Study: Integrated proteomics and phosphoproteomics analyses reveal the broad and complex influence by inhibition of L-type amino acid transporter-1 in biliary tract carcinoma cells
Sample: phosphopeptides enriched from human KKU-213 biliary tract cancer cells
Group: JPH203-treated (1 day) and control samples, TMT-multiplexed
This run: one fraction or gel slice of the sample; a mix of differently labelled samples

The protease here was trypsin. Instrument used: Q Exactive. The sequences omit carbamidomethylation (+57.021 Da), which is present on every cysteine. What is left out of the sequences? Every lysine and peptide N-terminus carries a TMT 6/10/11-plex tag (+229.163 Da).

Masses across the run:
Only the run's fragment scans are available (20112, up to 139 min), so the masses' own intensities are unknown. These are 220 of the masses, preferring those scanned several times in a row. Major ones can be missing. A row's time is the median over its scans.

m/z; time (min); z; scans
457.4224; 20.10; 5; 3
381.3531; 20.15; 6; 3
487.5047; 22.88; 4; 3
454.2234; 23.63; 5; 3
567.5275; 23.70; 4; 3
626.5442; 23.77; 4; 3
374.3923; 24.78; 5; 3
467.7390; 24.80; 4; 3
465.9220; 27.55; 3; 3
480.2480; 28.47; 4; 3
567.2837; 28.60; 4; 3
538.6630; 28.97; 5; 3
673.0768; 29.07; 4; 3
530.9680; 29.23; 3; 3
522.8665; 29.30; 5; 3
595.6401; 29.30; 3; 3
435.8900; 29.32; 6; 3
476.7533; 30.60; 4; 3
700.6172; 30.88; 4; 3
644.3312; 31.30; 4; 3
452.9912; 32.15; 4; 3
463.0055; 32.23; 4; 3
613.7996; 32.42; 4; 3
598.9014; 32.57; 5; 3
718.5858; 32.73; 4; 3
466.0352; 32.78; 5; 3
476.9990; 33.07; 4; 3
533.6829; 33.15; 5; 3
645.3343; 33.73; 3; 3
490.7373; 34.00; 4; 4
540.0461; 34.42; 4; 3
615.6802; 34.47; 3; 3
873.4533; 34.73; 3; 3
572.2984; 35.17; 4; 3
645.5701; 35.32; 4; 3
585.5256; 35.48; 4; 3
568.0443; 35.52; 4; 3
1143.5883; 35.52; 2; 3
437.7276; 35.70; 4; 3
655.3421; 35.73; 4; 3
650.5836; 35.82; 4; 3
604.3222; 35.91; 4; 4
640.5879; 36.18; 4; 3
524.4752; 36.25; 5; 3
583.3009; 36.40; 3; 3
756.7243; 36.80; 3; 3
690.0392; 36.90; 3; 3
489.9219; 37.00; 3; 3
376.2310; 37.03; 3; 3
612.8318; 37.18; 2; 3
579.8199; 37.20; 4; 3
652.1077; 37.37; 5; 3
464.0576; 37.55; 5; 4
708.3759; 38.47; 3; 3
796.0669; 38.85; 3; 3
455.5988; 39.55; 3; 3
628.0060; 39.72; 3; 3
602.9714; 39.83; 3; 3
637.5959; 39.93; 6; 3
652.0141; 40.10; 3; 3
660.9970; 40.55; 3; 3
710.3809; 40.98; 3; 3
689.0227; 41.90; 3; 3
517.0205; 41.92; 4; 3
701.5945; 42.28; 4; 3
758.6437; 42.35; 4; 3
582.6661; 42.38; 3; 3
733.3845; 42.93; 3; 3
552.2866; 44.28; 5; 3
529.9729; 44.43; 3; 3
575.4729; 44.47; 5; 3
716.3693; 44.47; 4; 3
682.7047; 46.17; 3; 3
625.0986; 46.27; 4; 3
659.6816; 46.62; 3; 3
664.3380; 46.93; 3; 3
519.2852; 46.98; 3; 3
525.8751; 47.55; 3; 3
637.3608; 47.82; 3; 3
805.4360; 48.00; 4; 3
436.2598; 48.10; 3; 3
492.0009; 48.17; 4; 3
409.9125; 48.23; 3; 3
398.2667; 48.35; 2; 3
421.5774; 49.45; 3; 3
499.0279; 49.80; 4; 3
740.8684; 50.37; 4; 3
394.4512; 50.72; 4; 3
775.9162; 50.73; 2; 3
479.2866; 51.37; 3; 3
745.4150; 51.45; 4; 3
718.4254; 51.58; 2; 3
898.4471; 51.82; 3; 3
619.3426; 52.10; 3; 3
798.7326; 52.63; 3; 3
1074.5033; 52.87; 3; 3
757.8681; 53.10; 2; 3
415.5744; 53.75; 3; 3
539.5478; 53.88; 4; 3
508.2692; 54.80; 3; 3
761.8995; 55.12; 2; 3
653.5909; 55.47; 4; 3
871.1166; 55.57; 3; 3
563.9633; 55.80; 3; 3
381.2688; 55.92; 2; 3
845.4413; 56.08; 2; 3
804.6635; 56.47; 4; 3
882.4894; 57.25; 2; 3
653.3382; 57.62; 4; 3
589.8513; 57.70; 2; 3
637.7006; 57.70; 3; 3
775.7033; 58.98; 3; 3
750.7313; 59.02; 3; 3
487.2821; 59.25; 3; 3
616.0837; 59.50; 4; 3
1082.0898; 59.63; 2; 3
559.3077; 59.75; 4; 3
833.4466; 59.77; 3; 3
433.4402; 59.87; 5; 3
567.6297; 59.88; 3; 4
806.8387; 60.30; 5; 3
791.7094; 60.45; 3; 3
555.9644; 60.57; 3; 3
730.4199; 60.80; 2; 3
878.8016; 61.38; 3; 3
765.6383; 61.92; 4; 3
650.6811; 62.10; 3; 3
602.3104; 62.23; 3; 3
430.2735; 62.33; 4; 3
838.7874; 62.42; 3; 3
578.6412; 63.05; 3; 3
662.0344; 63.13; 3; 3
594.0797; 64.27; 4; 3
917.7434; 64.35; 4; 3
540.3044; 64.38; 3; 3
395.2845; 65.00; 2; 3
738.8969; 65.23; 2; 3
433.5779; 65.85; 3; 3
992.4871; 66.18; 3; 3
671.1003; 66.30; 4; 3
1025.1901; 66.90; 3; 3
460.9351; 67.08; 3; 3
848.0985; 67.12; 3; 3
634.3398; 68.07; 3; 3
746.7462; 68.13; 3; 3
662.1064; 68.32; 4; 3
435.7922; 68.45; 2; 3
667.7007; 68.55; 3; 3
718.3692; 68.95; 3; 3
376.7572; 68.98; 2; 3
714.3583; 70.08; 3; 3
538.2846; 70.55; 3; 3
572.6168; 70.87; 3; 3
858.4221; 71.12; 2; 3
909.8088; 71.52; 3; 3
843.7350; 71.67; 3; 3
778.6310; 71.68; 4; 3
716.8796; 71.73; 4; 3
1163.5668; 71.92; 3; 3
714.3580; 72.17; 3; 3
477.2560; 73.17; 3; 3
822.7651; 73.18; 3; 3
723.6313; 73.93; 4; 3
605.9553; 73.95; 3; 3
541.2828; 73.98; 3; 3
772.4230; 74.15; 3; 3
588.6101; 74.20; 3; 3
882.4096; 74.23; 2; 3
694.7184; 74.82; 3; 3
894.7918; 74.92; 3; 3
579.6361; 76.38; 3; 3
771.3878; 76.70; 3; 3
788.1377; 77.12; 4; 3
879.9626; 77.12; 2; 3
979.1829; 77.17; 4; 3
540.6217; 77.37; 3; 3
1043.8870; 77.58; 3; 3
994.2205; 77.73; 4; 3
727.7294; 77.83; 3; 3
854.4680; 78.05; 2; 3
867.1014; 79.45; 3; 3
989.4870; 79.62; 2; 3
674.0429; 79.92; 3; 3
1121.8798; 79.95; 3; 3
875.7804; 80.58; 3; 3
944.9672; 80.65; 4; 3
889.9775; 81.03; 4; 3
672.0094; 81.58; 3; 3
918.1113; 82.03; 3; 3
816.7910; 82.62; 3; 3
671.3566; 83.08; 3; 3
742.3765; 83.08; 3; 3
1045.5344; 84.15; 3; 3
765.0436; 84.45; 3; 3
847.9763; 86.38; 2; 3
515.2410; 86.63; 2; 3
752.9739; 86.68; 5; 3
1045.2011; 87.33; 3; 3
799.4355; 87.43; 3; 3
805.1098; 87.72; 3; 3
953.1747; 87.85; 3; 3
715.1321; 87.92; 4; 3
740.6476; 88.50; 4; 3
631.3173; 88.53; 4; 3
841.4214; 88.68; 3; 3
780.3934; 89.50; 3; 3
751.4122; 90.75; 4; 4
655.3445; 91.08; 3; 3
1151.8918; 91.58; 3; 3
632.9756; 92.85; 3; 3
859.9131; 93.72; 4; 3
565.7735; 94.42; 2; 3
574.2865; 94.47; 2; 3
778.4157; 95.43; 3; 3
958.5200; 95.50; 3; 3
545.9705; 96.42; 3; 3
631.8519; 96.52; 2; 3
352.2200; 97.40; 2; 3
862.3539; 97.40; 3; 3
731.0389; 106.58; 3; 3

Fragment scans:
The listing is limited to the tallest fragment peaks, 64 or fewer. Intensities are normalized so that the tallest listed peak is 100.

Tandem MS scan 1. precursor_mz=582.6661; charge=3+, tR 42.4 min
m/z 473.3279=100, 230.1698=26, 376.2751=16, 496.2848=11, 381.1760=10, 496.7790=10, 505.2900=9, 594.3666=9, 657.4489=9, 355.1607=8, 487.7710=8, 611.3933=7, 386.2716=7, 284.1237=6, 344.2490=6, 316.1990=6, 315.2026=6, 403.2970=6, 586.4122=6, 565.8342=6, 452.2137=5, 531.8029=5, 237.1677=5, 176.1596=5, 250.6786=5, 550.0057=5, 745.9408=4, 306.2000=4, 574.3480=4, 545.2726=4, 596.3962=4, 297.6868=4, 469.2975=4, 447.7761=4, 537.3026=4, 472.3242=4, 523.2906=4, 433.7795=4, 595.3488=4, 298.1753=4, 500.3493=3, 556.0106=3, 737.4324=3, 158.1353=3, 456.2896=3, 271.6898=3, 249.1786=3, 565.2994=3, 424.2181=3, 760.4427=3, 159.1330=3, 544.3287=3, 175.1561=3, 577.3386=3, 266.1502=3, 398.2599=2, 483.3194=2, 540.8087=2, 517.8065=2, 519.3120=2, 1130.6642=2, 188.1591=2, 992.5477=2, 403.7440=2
First choice: RRS[Phospho]PPADAIPK [99%]
Protein: Regulator of chromosome condensation (RCC1, P18754)
Explained peaks:
mz,ion
473.33,y2
230.17,intact tag
376.28,y1
496.28,b7-H3PO4^2
381.18,int. PPAD
657.45,y4
355.16,int. PADA
611.39,b3-H3PO4
386.27,b1
284.12,int. PAD
586.41,y3
452.21,int. PPADA
531.80,b8-H3PO4^2
237.17,y2^2
550.01,parent-H3PO4^3
306.20,b3-H3PO4^2
545.27,b7^2
271.69,b2^2
565.30,int. PPADAI
266.15,int. PPA
519.31,y8^2

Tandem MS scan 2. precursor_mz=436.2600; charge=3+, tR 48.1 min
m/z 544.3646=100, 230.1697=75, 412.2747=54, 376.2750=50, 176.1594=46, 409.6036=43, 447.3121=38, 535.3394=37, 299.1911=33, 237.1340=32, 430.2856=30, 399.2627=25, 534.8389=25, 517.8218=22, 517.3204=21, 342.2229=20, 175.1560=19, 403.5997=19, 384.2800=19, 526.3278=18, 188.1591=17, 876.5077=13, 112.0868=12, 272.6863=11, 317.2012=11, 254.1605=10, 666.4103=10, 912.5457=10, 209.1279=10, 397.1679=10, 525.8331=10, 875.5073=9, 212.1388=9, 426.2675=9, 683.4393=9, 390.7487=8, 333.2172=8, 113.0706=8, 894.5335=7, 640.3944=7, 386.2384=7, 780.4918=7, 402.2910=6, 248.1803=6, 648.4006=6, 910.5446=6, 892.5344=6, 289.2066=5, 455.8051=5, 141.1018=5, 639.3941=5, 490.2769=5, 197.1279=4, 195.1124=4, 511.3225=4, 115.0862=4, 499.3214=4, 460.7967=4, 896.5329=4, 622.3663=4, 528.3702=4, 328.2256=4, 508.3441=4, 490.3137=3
First choice: S[Phospho]LPRPAK [99%]
Protein: Neuron navigator 1 (NAV1, Q8NEY1)
Explained peaks:
mz,ion
544.36,y3
230.17,intact tag
412.27,b2-H3PO4
376.28,y1
447.31,y2
430.29,y2-NH3
399.26,y5^2
342.22,y4-NH3^2
403.60,parent-H3PO4^3
112.09,R-NH3 immonium
272.69,y3^2
397.17,b1
683.44,y4-NH3
390.75,y5-NH3^2
333.22,b4-H3PO4^2
780.49,y5-NH3
455.81,y6^2

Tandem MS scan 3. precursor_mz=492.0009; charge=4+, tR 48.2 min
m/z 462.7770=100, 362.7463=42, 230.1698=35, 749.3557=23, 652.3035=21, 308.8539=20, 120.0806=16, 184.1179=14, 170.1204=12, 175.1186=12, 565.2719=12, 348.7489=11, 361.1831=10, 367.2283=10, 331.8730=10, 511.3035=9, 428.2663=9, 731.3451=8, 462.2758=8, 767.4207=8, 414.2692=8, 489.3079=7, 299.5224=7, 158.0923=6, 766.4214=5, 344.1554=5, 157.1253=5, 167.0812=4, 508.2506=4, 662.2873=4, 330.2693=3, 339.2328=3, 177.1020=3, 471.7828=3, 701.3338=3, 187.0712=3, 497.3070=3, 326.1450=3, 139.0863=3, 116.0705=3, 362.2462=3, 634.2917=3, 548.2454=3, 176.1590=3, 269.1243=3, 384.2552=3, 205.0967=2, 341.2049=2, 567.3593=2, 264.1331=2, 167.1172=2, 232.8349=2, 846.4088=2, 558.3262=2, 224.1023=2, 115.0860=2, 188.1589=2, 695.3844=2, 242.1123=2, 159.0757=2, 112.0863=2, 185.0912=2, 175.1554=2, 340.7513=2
First choice: HKMS[Phospho]PPPSGFGER [99%]
Protein: Isoform 2 of Ribonucleoprotein PTB-binding 1 (RAVER1, Q8IY67-2)
Explained peaks:
mz,ion
462.78,b4-H3PO4^2
362.75,b2^2
230.17,intact tag
749.36,y7
652.30,y6
120.08,F immonium
184.12,b1^2
175.12,y1
565.27,y5
361.18,y3
367.23,b1
511.30,b5-H3PO4^2
428.27,b3^2
731.35,y7-H2O
489.31,int. KM
158.09,y1-NH3
344.16,y3-NH3
167.08,int. PS-H2O
508.25,y4
339.23,a1
177.10,int. GF-CO
187.07,int. GE
634.29,y6-H2O
548.25,y5-NH3
205.10,int. GF
846.41,y8
224.10,int. PSG-H2O
242.11,int. PSG
159.08,int. GE-CO
112.09,R-NH3 immonium
185.09,int. PS

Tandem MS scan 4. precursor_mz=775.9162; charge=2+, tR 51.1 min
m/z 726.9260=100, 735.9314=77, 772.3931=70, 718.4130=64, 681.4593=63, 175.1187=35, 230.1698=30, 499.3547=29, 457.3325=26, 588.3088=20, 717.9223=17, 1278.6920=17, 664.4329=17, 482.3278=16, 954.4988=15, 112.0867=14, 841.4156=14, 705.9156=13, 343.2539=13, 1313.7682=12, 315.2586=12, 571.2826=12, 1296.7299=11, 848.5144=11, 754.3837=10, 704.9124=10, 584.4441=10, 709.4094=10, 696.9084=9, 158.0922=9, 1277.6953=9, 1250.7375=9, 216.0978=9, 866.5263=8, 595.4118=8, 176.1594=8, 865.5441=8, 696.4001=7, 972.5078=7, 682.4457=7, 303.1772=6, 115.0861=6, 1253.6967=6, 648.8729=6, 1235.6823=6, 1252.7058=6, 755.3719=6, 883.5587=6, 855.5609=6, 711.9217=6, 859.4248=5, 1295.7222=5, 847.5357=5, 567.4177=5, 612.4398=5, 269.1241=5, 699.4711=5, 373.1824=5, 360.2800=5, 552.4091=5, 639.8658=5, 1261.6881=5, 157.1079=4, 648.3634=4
First choice: LRLS[Phospho]PSPTSQR [85%]; LRLSPS[Phospho]PTSQR [15%]
Positional isomers that this scan does not fully resolve.
Protein: Prelamin-A/C (LMNA, P02545)
Explained peaks (best match):
mz,ion
726.93,parent-H3PO4^2
772.39,y7
681.46,b4-H3PO4
175.12,y1
230.17,intact tag
499.35,b2
588.31,y5
482.33,b2-NH3
954.50,y9-H3PO4
112.09,R-NH3 immonium
841.42,y8-H3PO4
343.25,b1
315.26,a1
571.28,y5-NH3
754.38,y7-H2O
584.44,a3
158.09,y1-NH3
216.10,int. SQ
595.41,b3-NH3
865.54,b6-H3PO4
303.18,y2
755.37,y7-NH3
612.44,b3
373.18,y3-NH3
639.87,b10-H3PO4^2
157.11,y1-H2O

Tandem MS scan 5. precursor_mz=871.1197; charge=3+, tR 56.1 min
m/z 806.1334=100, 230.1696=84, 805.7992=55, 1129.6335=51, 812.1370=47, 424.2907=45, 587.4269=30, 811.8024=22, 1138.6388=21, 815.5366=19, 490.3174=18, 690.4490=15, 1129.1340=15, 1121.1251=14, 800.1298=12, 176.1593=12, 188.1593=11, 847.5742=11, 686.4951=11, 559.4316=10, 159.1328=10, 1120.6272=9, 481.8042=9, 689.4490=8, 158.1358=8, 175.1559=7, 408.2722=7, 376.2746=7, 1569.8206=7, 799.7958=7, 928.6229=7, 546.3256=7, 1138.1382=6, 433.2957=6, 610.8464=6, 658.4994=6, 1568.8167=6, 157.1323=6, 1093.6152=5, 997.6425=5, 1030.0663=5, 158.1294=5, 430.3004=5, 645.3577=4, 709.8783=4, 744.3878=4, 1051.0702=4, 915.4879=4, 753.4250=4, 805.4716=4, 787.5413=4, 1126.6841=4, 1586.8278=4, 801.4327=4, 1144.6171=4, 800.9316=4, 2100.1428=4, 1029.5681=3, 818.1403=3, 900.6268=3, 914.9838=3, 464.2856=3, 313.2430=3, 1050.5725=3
First choice: KVELS[Phospho]ES[Phospho]EEDKGGK [99%]
Protein: Serine/arginine repetitive matrix protein 1 (SRRM1, Q8IYB3)
Explained peaks:
mz,ion
230.17,intact tag
424.29,y4^2
587.43,b1
815.54,b3
490.32,y3
847.57,y4
686.50,b2
559.43,a1
481.80,y5^2
408.27,b3^2
376.27,y1
928.62,b4
546.33,y6^2
433.30,y2
610.85,y7^2
658.50,a2
997.64,b5-H3PO4
645.36,y8-H3PO4^2
709.88,y9-H3PO4^2
787.54,a3
1126.68,b6-H3PO4
900.63,a4

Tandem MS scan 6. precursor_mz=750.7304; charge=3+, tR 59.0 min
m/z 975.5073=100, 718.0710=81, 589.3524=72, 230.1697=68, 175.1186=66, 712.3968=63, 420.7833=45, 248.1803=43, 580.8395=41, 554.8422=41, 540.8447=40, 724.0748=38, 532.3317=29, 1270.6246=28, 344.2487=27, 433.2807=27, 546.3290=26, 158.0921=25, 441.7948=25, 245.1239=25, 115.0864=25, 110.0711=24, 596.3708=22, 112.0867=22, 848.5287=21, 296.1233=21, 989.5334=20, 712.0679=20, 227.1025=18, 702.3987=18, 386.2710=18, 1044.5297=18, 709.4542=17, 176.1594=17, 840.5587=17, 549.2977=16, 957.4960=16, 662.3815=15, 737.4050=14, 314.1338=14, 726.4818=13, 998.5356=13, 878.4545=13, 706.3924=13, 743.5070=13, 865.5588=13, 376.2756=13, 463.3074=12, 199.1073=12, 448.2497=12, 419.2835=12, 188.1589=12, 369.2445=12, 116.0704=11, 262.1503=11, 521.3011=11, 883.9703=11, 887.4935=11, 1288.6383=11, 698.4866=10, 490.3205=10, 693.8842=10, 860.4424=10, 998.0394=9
First choice: RLGGLRPES[Phospho]PESLTSVSR [99%]
Protein: Coiled-coil domain-containing protein 86 (CCDC86, Q9H6F5)
Explained peaks:
mz,ion
975.51,y9
718.07,parent-H3PO4^3
589.35,b9-H3PO4^2
230.17,intact tag
175.12,y1
554.84,b8^2
1270.62,y12-H3PO4
433.28,b6-NH3^2
546.33,b8-NH3^2
158.09,y1-NH3
441.79,b6^2
245.12,y2-NH3
596.37,b4-NH3
112.09,R-NH3 immonium
296.12,int. PES-H2O
227.10,int. PE
702.40,b11-H3PO4^2
386.27,b1
1044.53,y10-H3PO4
709.45,b5-NH3
549.30,y5
957.50,y9-H2O
662.38,y6
314.13,int. PES
726.48,b5
878.45,y8
865.56,b6-NH3
199.11,int. PE-CO
448.25,y4
262.15,y2
883.97,y17-H3PO4^2
698.49,a5
490.32,b7^2
860.44,y8-H2O

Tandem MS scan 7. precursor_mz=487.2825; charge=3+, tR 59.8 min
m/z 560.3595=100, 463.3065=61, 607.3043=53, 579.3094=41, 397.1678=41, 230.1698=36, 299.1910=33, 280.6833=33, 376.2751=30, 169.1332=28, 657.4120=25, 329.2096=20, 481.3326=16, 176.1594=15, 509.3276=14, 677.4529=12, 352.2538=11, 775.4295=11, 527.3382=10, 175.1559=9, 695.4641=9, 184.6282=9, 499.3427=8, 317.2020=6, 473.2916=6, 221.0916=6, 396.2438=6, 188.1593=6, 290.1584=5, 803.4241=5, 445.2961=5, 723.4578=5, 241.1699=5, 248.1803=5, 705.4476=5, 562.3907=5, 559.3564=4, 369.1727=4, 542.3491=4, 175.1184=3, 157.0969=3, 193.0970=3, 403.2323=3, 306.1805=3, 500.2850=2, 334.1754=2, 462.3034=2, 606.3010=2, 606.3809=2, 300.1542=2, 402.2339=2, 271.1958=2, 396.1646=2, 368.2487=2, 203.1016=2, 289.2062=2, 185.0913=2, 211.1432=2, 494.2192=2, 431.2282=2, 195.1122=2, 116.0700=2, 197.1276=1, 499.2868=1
First choice: S[Phospho]PLPVPPSK [99%]
Protein: Serine/arginine-rich splicing factor 6 (SRSF6, Q13247)
Explained peaks:
mz,ion
560.36,y3
463.31,y2
607.30,b3
579.31,a3
397.17,b1
230.17,intact tag
280.68,y3^2
376.28,y1
169.13,int. PV-CO
657.41,y4
329.21,y4^2
509.33,b3-H3PO4
775.43,a5
396.24,b2-H3PO4
803.42,b5
445.30,y2-H2O
705.45,b5-H3PO4
369.17,a1
542.35,y3-H2O
157.10,int. PS-CO
606.38,b4-H3PO4
185.09,int. PS
211.14,int. PL
494.22,b2
195.11,int. PP
197.13,int. PV

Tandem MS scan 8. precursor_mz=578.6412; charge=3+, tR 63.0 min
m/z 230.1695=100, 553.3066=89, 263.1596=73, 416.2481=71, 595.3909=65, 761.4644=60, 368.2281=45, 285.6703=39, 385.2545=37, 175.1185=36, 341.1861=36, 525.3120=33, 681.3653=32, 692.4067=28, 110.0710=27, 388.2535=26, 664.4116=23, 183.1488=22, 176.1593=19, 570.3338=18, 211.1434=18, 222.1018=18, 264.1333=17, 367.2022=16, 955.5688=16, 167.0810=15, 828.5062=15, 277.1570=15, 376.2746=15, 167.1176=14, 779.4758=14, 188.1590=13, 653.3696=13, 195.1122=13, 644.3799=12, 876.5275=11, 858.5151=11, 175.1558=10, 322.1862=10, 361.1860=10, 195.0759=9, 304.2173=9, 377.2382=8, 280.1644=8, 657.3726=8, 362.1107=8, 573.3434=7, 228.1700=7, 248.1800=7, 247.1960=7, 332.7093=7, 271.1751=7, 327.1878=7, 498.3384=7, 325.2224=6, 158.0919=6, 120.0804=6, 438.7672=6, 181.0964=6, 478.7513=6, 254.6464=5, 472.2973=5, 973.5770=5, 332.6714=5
First choice: WHQPPPS[Phospho]PLPLR [99%]
Protein: Male-specific lethal 1 homolog (MSL1, Q68DK7)
Explained peaks:
mz,ion
230.17,intact tag
553.31,b2
416.25,b1
595.39,y5
761.46,y7-H3PO4
368.23,y3-NH3
385.25,y3
175.12,y1
341.19,b3^2
525.31,a2
681.37,b3
110.07,H immonium
388.25,a1
664.41,y6-H3PO4
183.15,int. PL-CO
211.14,int. PL
955.57,y9-H3PO4
277.16,b2^2
167.12,int. PP-CO
653.37,a3
195.11,int. PP
858.52,y8-H3PO4
362.11,int. PPS[Phospho]
332.71,y6-H3PO4^2
271.18,y2-NH3
498.34,y4
158.09,y1-NH3
478.75,y8^2
332.67,b3-NH3^2

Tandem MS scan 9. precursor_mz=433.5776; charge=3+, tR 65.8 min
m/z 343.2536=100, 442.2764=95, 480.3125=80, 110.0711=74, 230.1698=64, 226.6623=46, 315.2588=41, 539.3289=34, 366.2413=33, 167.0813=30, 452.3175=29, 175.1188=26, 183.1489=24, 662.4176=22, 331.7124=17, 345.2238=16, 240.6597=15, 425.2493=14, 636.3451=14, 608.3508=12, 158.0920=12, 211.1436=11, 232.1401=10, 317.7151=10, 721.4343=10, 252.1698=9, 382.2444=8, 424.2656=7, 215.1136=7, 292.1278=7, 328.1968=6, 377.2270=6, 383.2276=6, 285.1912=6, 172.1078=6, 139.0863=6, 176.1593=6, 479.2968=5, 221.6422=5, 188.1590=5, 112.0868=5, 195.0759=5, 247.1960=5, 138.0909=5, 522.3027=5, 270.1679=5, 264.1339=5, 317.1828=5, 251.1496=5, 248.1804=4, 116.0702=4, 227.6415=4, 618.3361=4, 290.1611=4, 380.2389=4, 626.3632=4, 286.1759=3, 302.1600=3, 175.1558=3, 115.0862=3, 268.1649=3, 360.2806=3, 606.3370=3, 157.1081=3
First choice: LHLS[Phospho]PPLGR [99%]
Protein: Microtubule-associated serine/threonine-protein kinase 2 (MAST2, Q6P0Q8)
Explained peaks:
mz,ion
343.25,b1
442.28,y4
480.31,b2
110.07,H immonium
230.17,intact tag
315.26,a1
539.33,y5
452.32,a2
175.12,y1
183.15,int. PL-CO
662.42,b4-H3PO4
331.71,b4-H3PO4^2
345.22,y3
240.66,b2^2
425.25,y4-NH3
608.35,y6-H3PO4
158.09,y1-NH3
211.14,int. PL
232.14,y2
721.43,y7-H3PO4
424.27,y4-H2O
215.11,y2-NH3
328.20,y3-NH3
221.64,y4^2
112.09,R-NH3 immonium
522.30,y5-NH3
270.17,y5^2
251.15,int. HL
380.24,b5-H3PO4^2
268.16,int. PLG
157.11,y1-H2O

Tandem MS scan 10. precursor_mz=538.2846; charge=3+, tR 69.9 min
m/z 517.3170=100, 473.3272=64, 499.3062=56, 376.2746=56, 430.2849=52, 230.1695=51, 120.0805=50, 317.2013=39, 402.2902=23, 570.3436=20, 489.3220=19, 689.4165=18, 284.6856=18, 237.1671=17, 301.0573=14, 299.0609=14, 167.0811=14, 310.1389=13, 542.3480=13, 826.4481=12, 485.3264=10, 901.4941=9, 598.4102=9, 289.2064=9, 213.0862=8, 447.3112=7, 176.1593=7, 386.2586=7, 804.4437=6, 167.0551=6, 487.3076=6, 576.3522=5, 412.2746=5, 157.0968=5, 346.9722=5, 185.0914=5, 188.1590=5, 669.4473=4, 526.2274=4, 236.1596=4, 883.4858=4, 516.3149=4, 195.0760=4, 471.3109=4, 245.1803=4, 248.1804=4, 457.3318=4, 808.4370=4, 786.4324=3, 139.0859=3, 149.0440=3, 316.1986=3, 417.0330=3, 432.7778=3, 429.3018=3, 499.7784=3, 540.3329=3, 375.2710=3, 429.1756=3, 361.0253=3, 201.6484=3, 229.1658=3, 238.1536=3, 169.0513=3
First choice: SISPPDFS[Phospho]PK [99%]
Protein: Microtubule-associated protein 1B (MAP1B, P46821)
Explained peaks:
mz,ion
517.32,b3
473.33,y2
499.31,b3-H2O
376.27,y1
430.28,b2
230.17,intact tag
120.08,F immonium
317.20,b1
402.29,a2
489.32,a3
689.42,y4-H3PO4
237.17,y2^2
167.08,int. SP-H2O
310.14,int. PPD
542.35,y3-H3PO4
826.45,b6
901.49,y6-H3PO4
289.21,a1
213.09,int. PD
804.44,y5-H3PO4
412.27,b2-H2O
157.10,int. SP-CO
185.09,int. SP
808.44,b6-H2O
499.78,y7-H3PO4^2

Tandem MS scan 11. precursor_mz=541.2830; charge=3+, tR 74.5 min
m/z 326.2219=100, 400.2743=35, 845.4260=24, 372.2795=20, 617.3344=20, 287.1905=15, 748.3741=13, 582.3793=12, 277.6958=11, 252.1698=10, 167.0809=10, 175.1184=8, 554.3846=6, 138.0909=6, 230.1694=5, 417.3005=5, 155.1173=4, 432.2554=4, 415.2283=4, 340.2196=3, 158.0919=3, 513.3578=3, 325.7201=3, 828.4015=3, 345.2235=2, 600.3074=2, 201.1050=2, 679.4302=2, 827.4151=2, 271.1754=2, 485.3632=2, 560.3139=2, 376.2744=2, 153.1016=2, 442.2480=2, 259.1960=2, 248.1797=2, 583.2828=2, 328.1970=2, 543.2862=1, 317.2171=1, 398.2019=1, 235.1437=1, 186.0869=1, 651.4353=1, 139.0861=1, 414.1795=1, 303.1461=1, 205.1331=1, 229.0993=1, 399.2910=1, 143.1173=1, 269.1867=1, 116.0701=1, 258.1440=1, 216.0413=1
First choice: GLLS[Phospho]PPMGQSGLR [99%]
Protein: B-cell CLL/lymphoma 9-like protein (BCL9L, Q86UU0)
Explained peaks:
mz,ion
400.27,b2
845.43,y8
372.28,a2
617.33,y6
287.19,b1
748.37,y7
582.38,b4-H3PO4
175.12,y1
230.17,intact tag
432.26,y4
415.23,y4-NH3
158.09,y1-NH3
513.36,b3
828.40,y8-NH3
345.22,y3
600.31,y6-NH3
201.11,int. PM-CO
679.43,b5-H3PO4
827.42,y8-H2O
271.18,y2-NH3
485.36,a3
560.31,y5
259.20,a1
328.20,y3-NH3
543.29,y5-NH3
186.09,int. GQ
414.18,int. PMGQ
229.10,int. PM
258.14,int. SGL

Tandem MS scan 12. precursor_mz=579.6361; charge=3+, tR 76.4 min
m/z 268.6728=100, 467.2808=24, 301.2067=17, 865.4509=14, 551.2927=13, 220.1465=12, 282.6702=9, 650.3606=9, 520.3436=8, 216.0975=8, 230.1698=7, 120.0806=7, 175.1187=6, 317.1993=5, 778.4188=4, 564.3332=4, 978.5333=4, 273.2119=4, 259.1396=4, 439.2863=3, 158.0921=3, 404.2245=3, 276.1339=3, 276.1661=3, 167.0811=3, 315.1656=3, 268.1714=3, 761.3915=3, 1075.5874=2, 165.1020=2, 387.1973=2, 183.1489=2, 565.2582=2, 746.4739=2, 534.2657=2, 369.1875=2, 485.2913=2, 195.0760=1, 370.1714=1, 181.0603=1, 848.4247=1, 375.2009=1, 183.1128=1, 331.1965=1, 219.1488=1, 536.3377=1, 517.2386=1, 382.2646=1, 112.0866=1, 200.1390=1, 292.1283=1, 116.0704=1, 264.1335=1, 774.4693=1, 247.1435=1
First choice: APS[Phospho]PPLSQVFQTR [99%]
Protein: Eukaryotic translation initiation factor 4E transporter (EIF4ENIF1, Q9NRA8)
Explained peaks:
mz,ion
467.28,b3-H3PO4
301.21,b1
865.45,y7
551.29,y4
650.36,y5
216.10,int. SQ
230.17,intact tag
120.08,F immonium
175.12,y1
778.42,y6
564.33,b4-H3PO4
978.53,y8
273.21,a1
259.14,y2-NH3
158.09,y1-NH3
404.22,y3
276.13,int. FQ
276.17,y2
315.17,int. SQV
761.39,y6-NH3
1075.59,y9
387.20,y3-NH3
565.26,b3
534.27,y4-NH3
848.42,y7-NH3
375.20,int. QVF
219.15,int. VF-CO
112.09,R-NH3 immonium
774.47,b6-H3PO4
247.14,int. VF

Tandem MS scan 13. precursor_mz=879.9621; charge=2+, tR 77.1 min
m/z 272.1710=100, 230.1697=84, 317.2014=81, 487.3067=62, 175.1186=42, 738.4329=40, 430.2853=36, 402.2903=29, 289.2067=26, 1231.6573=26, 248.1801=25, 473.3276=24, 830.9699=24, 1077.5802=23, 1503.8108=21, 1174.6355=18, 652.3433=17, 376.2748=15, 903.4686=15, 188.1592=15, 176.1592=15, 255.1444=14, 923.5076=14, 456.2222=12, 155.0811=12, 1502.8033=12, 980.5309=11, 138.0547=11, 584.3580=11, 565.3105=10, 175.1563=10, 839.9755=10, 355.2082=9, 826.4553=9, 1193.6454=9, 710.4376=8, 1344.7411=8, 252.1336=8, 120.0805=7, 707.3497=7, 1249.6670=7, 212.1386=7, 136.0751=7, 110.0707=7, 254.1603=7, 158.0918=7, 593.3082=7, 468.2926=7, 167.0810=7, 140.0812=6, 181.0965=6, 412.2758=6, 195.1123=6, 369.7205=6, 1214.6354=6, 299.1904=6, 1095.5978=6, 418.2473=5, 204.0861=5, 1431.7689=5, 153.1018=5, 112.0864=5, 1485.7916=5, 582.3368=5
First choice: SLGPPGPPFNIT[Phospho]PR [99%]
Protein: Myoferlin (MYOF, Q9NZM1)
Explained peaks:
mz,ion
272.17,y2
230.17,intact tag
317.20,b1
487.31,b3
175.12,y1
738.43,b6
430.29,b2
402.29,a2
289.21,a1
1231.66,y12-H3PO4
830.97,parent-H3PO4^2
1077.58,y10-H3PO4
1174.64,y11-H3PO4
255.14,y2-NH3
923.51,y8-H3PO4
456.22,int. PPFN
155.08,int. GP
980.53,y9-H3PO4
584.36,b4
355.21,y3-H3PO4
826.46,y7-H3PO4
1193.65,b10
710.44,a6
1344.74,y13-H3PO4
252.13,int. GPP
120.08,F immonium
254.16,y2-H2O
158.09,y1-NH3
593.31,int. PPGPPF
468.29,y4-H3PO4
412.28,b2-H2O
195.11,int. PP
112.09,R-NH3 immonium
582.34,y5-H3PO4

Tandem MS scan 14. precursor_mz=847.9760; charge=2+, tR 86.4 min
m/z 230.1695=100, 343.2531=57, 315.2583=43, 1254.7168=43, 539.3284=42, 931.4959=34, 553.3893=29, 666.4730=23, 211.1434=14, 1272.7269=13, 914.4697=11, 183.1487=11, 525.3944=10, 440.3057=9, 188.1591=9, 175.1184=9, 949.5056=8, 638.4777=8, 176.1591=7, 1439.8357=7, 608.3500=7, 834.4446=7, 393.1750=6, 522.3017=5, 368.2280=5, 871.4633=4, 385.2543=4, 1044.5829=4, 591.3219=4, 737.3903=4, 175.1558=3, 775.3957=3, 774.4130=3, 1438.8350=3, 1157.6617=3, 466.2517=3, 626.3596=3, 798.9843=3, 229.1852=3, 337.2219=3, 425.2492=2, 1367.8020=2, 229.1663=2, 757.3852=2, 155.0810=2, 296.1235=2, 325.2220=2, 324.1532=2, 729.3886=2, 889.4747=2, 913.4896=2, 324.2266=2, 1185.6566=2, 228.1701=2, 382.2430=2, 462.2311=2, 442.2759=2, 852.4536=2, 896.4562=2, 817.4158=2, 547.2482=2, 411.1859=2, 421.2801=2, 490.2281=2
First choice: LPLLPPES[Phospho]PGPLR [99%]
Protein: Protein scribble homolog (SCRIB, Q14160)
Explained peaks:
mz,ion
230.17,intact tag
343.25,b1
315.26,a1
1254.72,y12-H3PO4
539.33,y5
931.50,y9-H3PO4
553.39,b3
666.47,b4
211.14,int. PL
183.15,int. PL-CO
525.39,a3
440.31,b2
175.12,y1
638.48,a4
608.35,y6-H3PO4
834.44,y8-H3PO4
522.30,y5-NH3
368.23,y3-NH3
385.25,y3
1044.58,y10-H3PO4
737.39,y7-H3PO4
1157.66,y11-H3PO4
466.25,y9-H3PO4^2
798.98,parent-H3PO4^2
425.25,y4-NH3
155.08,int. PG
324.15,int. PPE
324.23,int. PLL
442.28,y4
421.28,int. PLLP

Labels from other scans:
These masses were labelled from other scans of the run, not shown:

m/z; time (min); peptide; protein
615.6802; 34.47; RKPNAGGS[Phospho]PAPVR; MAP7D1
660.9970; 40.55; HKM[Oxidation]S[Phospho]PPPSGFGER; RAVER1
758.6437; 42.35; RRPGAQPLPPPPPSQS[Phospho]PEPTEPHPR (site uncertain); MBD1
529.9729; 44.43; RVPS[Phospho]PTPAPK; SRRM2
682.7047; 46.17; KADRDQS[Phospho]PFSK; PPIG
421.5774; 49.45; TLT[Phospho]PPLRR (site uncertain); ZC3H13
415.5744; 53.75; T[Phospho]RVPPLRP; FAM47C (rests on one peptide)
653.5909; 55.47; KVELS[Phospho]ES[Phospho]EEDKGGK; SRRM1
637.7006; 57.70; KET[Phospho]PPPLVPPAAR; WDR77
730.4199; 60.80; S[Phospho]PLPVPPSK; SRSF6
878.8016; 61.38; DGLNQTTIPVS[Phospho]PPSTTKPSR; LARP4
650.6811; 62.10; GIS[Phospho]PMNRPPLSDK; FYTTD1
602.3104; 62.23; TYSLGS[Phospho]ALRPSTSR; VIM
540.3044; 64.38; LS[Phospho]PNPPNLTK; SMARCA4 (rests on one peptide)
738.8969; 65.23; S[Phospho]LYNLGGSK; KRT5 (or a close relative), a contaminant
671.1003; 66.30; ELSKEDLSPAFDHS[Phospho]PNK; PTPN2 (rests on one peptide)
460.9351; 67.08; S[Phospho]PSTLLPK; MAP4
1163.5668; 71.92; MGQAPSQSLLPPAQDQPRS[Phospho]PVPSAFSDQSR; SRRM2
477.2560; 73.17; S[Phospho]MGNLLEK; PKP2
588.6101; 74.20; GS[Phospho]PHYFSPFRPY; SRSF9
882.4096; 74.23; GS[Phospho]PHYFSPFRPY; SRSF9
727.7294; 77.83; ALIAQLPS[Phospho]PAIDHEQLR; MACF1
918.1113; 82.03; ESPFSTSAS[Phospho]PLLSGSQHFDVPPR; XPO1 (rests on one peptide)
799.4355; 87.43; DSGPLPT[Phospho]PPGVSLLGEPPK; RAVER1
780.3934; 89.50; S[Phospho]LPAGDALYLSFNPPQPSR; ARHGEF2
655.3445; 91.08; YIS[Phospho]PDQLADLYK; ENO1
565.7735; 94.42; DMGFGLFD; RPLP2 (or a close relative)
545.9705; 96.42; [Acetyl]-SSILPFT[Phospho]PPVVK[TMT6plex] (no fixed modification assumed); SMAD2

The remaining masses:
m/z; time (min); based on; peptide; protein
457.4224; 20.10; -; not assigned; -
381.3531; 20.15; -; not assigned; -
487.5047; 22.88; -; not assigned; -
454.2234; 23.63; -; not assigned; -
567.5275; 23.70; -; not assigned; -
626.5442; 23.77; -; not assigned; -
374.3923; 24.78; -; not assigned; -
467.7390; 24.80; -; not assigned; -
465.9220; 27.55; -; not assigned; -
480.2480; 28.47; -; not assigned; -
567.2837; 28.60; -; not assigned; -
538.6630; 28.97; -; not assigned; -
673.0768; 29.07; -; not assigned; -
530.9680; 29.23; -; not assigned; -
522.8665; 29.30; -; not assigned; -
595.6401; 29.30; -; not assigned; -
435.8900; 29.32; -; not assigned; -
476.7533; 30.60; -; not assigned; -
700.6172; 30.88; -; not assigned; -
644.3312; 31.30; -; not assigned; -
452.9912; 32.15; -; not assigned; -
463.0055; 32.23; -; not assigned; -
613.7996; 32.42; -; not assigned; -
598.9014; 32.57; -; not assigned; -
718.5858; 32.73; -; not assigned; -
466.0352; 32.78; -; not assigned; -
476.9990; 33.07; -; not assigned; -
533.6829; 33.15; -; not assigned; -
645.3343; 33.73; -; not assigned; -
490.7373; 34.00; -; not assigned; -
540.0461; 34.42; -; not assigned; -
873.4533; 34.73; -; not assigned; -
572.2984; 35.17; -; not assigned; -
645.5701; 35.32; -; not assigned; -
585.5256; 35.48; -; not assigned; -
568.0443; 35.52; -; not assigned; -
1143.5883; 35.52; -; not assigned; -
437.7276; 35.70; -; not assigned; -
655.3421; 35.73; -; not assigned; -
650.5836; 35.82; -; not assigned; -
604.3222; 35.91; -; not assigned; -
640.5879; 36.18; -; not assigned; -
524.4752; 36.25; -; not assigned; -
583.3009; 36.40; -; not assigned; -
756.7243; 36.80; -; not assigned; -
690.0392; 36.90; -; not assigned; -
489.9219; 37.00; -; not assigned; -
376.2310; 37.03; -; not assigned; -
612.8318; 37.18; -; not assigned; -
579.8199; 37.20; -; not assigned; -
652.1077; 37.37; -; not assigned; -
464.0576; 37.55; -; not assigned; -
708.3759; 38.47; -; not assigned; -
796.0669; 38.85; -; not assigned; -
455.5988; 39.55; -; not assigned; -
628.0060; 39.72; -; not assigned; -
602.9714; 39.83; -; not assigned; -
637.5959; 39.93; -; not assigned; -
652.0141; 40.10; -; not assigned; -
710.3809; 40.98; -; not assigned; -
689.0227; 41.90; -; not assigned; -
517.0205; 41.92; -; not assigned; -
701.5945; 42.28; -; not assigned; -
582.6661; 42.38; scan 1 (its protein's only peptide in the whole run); RRS[Phospho]PPADAIPK; RCC1 (rests on one peptide)
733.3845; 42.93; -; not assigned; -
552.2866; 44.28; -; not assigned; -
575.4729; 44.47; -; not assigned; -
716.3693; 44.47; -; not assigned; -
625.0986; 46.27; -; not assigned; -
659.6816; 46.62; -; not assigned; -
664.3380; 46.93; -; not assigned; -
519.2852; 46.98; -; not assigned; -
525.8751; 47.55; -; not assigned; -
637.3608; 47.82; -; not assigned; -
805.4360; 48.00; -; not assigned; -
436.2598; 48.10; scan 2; S[Phospho]LPRPAK; NAV1
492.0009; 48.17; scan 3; HKMS[Phospho]PPPSGFGER; RAVER1
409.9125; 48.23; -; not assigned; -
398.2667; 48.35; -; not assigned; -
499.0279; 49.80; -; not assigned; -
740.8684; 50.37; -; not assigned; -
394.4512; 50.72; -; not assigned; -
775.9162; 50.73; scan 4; LRLS[Phospho]PSPTSQR (site uncertain); LMNA
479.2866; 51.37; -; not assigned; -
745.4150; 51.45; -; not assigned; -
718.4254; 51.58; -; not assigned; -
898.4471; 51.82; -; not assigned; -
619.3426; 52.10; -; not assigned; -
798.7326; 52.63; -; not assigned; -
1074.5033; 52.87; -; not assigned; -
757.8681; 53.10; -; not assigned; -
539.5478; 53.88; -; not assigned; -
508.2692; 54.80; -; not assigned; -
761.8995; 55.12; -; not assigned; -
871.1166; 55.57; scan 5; KVELS[Phospho]ES[Phospho]EEDKGGK; SRRM1
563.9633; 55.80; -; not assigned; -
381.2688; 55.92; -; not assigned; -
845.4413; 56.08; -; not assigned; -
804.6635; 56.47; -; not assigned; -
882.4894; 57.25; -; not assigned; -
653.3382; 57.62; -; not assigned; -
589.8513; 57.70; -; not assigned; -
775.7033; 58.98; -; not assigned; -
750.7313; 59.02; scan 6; RLGGLRPES[Phospho]PESLTSVSR; CCDC86
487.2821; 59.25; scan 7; S[Phospho]PLPVPPSK; SRSF6
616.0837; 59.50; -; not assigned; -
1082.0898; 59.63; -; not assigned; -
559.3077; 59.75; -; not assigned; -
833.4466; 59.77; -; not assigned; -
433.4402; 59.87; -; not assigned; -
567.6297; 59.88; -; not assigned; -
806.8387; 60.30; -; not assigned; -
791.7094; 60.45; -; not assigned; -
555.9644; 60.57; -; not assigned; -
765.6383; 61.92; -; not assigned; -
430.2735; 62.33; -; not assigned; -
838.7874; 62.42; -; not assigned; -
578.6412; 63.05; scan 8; WHQPPPS[Phospho]PLPLR; MSL1
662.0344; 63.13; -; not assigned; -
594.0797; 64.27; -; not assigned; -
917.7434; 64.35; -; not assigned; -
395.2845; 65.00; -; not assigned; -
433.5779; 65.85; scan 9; LHLS[Phospho]PPLGR; MAST2
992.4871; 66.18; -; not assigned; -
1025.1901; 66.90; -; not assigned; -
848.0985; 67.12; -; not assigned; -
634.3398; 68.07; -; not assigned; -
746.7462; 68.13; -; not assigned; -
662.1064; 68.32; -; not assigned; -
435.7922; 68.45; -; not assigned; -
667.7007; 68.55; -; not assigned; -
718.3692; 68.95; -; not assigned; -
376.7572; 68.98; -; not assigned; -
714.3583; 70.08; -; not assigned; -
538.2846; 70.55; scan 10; SISPPDFS[Phospho]PK; MAP1B
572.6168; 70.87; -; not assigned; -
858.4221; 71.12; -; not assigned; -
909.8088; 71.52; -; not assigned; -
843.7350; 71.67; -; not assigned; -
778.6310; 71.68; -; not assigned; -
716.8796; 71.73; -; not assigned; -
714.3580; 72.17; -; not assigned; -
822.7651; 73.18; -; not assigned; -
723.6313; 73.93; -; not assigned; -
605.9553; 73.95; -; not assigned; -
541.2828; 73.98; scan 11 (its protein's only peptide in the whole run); GLLS[Phospho]PPMGQSGLR; BCL9L (rests on one peptide)
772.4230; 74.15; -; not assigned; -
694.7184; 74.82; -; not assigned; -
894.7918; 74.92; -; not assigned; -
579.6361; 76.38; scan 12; APS[Phospho]PPLSQVFQTR; EIF4ENIF1
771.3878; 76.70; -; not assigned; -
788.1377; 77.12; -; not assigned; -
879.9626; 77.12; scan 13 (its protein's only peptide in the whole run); SLGPPGPPFNIT[Phospho]PR; MYOF (rests on one peptide)
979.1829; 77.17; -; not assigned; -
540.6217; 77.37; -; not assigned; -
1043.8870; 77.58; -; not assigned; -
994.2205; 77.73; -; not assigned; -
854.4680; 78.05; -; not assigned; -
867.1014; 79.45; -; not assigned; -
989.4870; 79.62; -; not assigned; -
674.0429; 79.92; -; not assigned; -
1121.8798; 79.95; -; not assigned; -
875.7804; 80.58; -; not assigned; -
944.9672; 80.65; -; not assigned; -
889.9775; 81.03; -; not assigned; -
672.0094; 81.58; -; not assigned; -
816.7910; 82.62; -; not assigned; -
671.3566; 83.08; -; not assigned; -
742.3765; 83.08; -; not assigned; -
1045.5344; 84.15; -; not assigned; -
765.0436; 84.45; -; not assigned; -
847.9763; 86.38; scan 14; LPLLPPES[Phospho]PGPLR; SCRIB
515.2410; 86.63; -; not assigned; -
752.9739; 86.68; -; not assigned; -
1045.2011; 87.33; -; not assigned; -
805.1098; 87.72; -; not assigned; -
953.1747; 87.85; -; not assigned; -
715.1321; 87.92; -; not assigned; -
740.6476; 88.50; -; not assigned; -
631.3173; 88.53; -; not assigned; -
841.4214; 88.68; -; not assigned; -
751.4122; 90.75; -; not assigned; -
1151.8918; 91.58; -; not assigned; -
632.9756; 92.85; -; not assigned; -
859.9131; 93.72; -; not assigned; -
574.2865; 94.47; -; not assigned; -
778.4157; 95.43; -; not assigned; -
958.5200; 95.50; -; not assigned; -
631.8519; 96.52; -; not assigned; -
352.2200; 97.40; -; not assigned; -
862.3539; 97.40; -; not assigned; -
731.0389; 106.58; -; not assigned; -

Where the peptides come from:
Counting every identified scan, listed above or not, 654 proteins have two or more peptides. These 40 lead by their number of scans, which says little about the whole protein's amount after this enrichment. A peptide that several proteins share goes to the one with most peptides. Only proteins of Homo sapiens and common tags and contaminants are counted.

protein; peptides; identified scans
Serine/arginine repetitive matrix protein 2 (SRRM2, Q9UQ35); 35; 91
Proliferation marker protein Ki-67 (MKI67, P46013); 34; 74
Neuroblast differentiation-associated protein AHNAK (AHNAK, Q09666); 32; 71
Eukaryotic translation initiation factor 4E-binding protein 1 (EIF4EBP1, Q13541); 6; 64
Treacle protein (TCOF1, Q13428); 14; 49
Serine/arginine repetitive matrix protein 1 (SRRM1, Q8IYB3); 20; 46
Tight junction protein 2 (TJP2, Q9UDY2); 13; 44
Interleukin enhancer-binding factor 3 (ILF3, Q12906); 5; 42
Mediator of DNA damage checkpoint protein 1 (MDC1, Q14676); 17; 39
Microtubule-associated protein 4 (MAP4, P27816); 10; 39
Prelamin-A/C (LMNA, P02545); 8; 35
Keratin, type II cytoskeletal 5 (KRT5, P13647), a common contaminant; 7; 35
Splicing factor 3B subunit 1 (SF3B1, O75533); 9; 33
Isoform 2 of Ribonucleoprotein PTB-binding 1 (RAVER1, Q8IY67-2); 5; 32
Thyroid hormone receptor-associated protein 3 (THRAP3, Q9Y2W1); 12; 30
Bcl-2-associated transcription factor 1 (BCLAF1, Q9NYF8); 8; 30
Keratin, type II cytoskeletal 7 (KRT7, P08729); 15; 29
Ataxin-2-like protein (ATXN2L, Q8WWM7); 5; 29
Serine/arginine-rich splicing factor 6 (SRSF6, Q13247); 2; 29
Stathmin (STMN1, P16949); 6; 28
Hepatoma-derived growth factor (HDGF, P51858); 5; 27
DNA topoisomerase 2-beta (TOP2B, Q02880); 7; 26
Abl interactor 1 (ABI1, Q8IZP0); 4; 26
Nucleolar and coiled-body phosphoprotein 1 (NOLC1, Q14978); 13; 24
Eukaryotic translation initiation factor 4 gamma 1 (EIF4G1, Q04637); 3; 24
Coatomer subunit beta' (COPB2, P35606); 2; 24
Plectin (PLEC, Q15149); 15; 23
Apoptotic chromatin condensation inducer in the nucleus (ACIN1, Q9UKV3); 6; 23
Zinc finger CCCH domain-containing protein 13 (ZC3H13, Q5T200); 9; 22
Chromosome alignment-maintaining phosphoprotein 1 (CHAMP1, Q96JM3); 8; 22
Protein FAM83H (FAM83H, Q6ZRV2); 8; 22
Ladinin-1 (LAD1, O00515); 8; 22
Protein LSM14 homolog A (LSM14A, Q8ND56); 4; 22
RNA-binding protein 15 (RBM15, Q96T37); 9; 21
Histone H1.4 (H1-4, P10412); 9; 21
AF4/FMR2 family member 4 (AFF4, Q9UHB7); 6; 21
Zinc finger CCCH domain-containing protein 14 (ZC3H14, Q6PJT7); 5; 21
Non-POU domain-containing octamer-binding protein (NONO, Q15233); 3; 21
La-related protein 1 (LARP1, Q6PKG0); 11; 19
E3 SUMO-protein ligase RanBP2 (RANBP2, P49792); 10; 19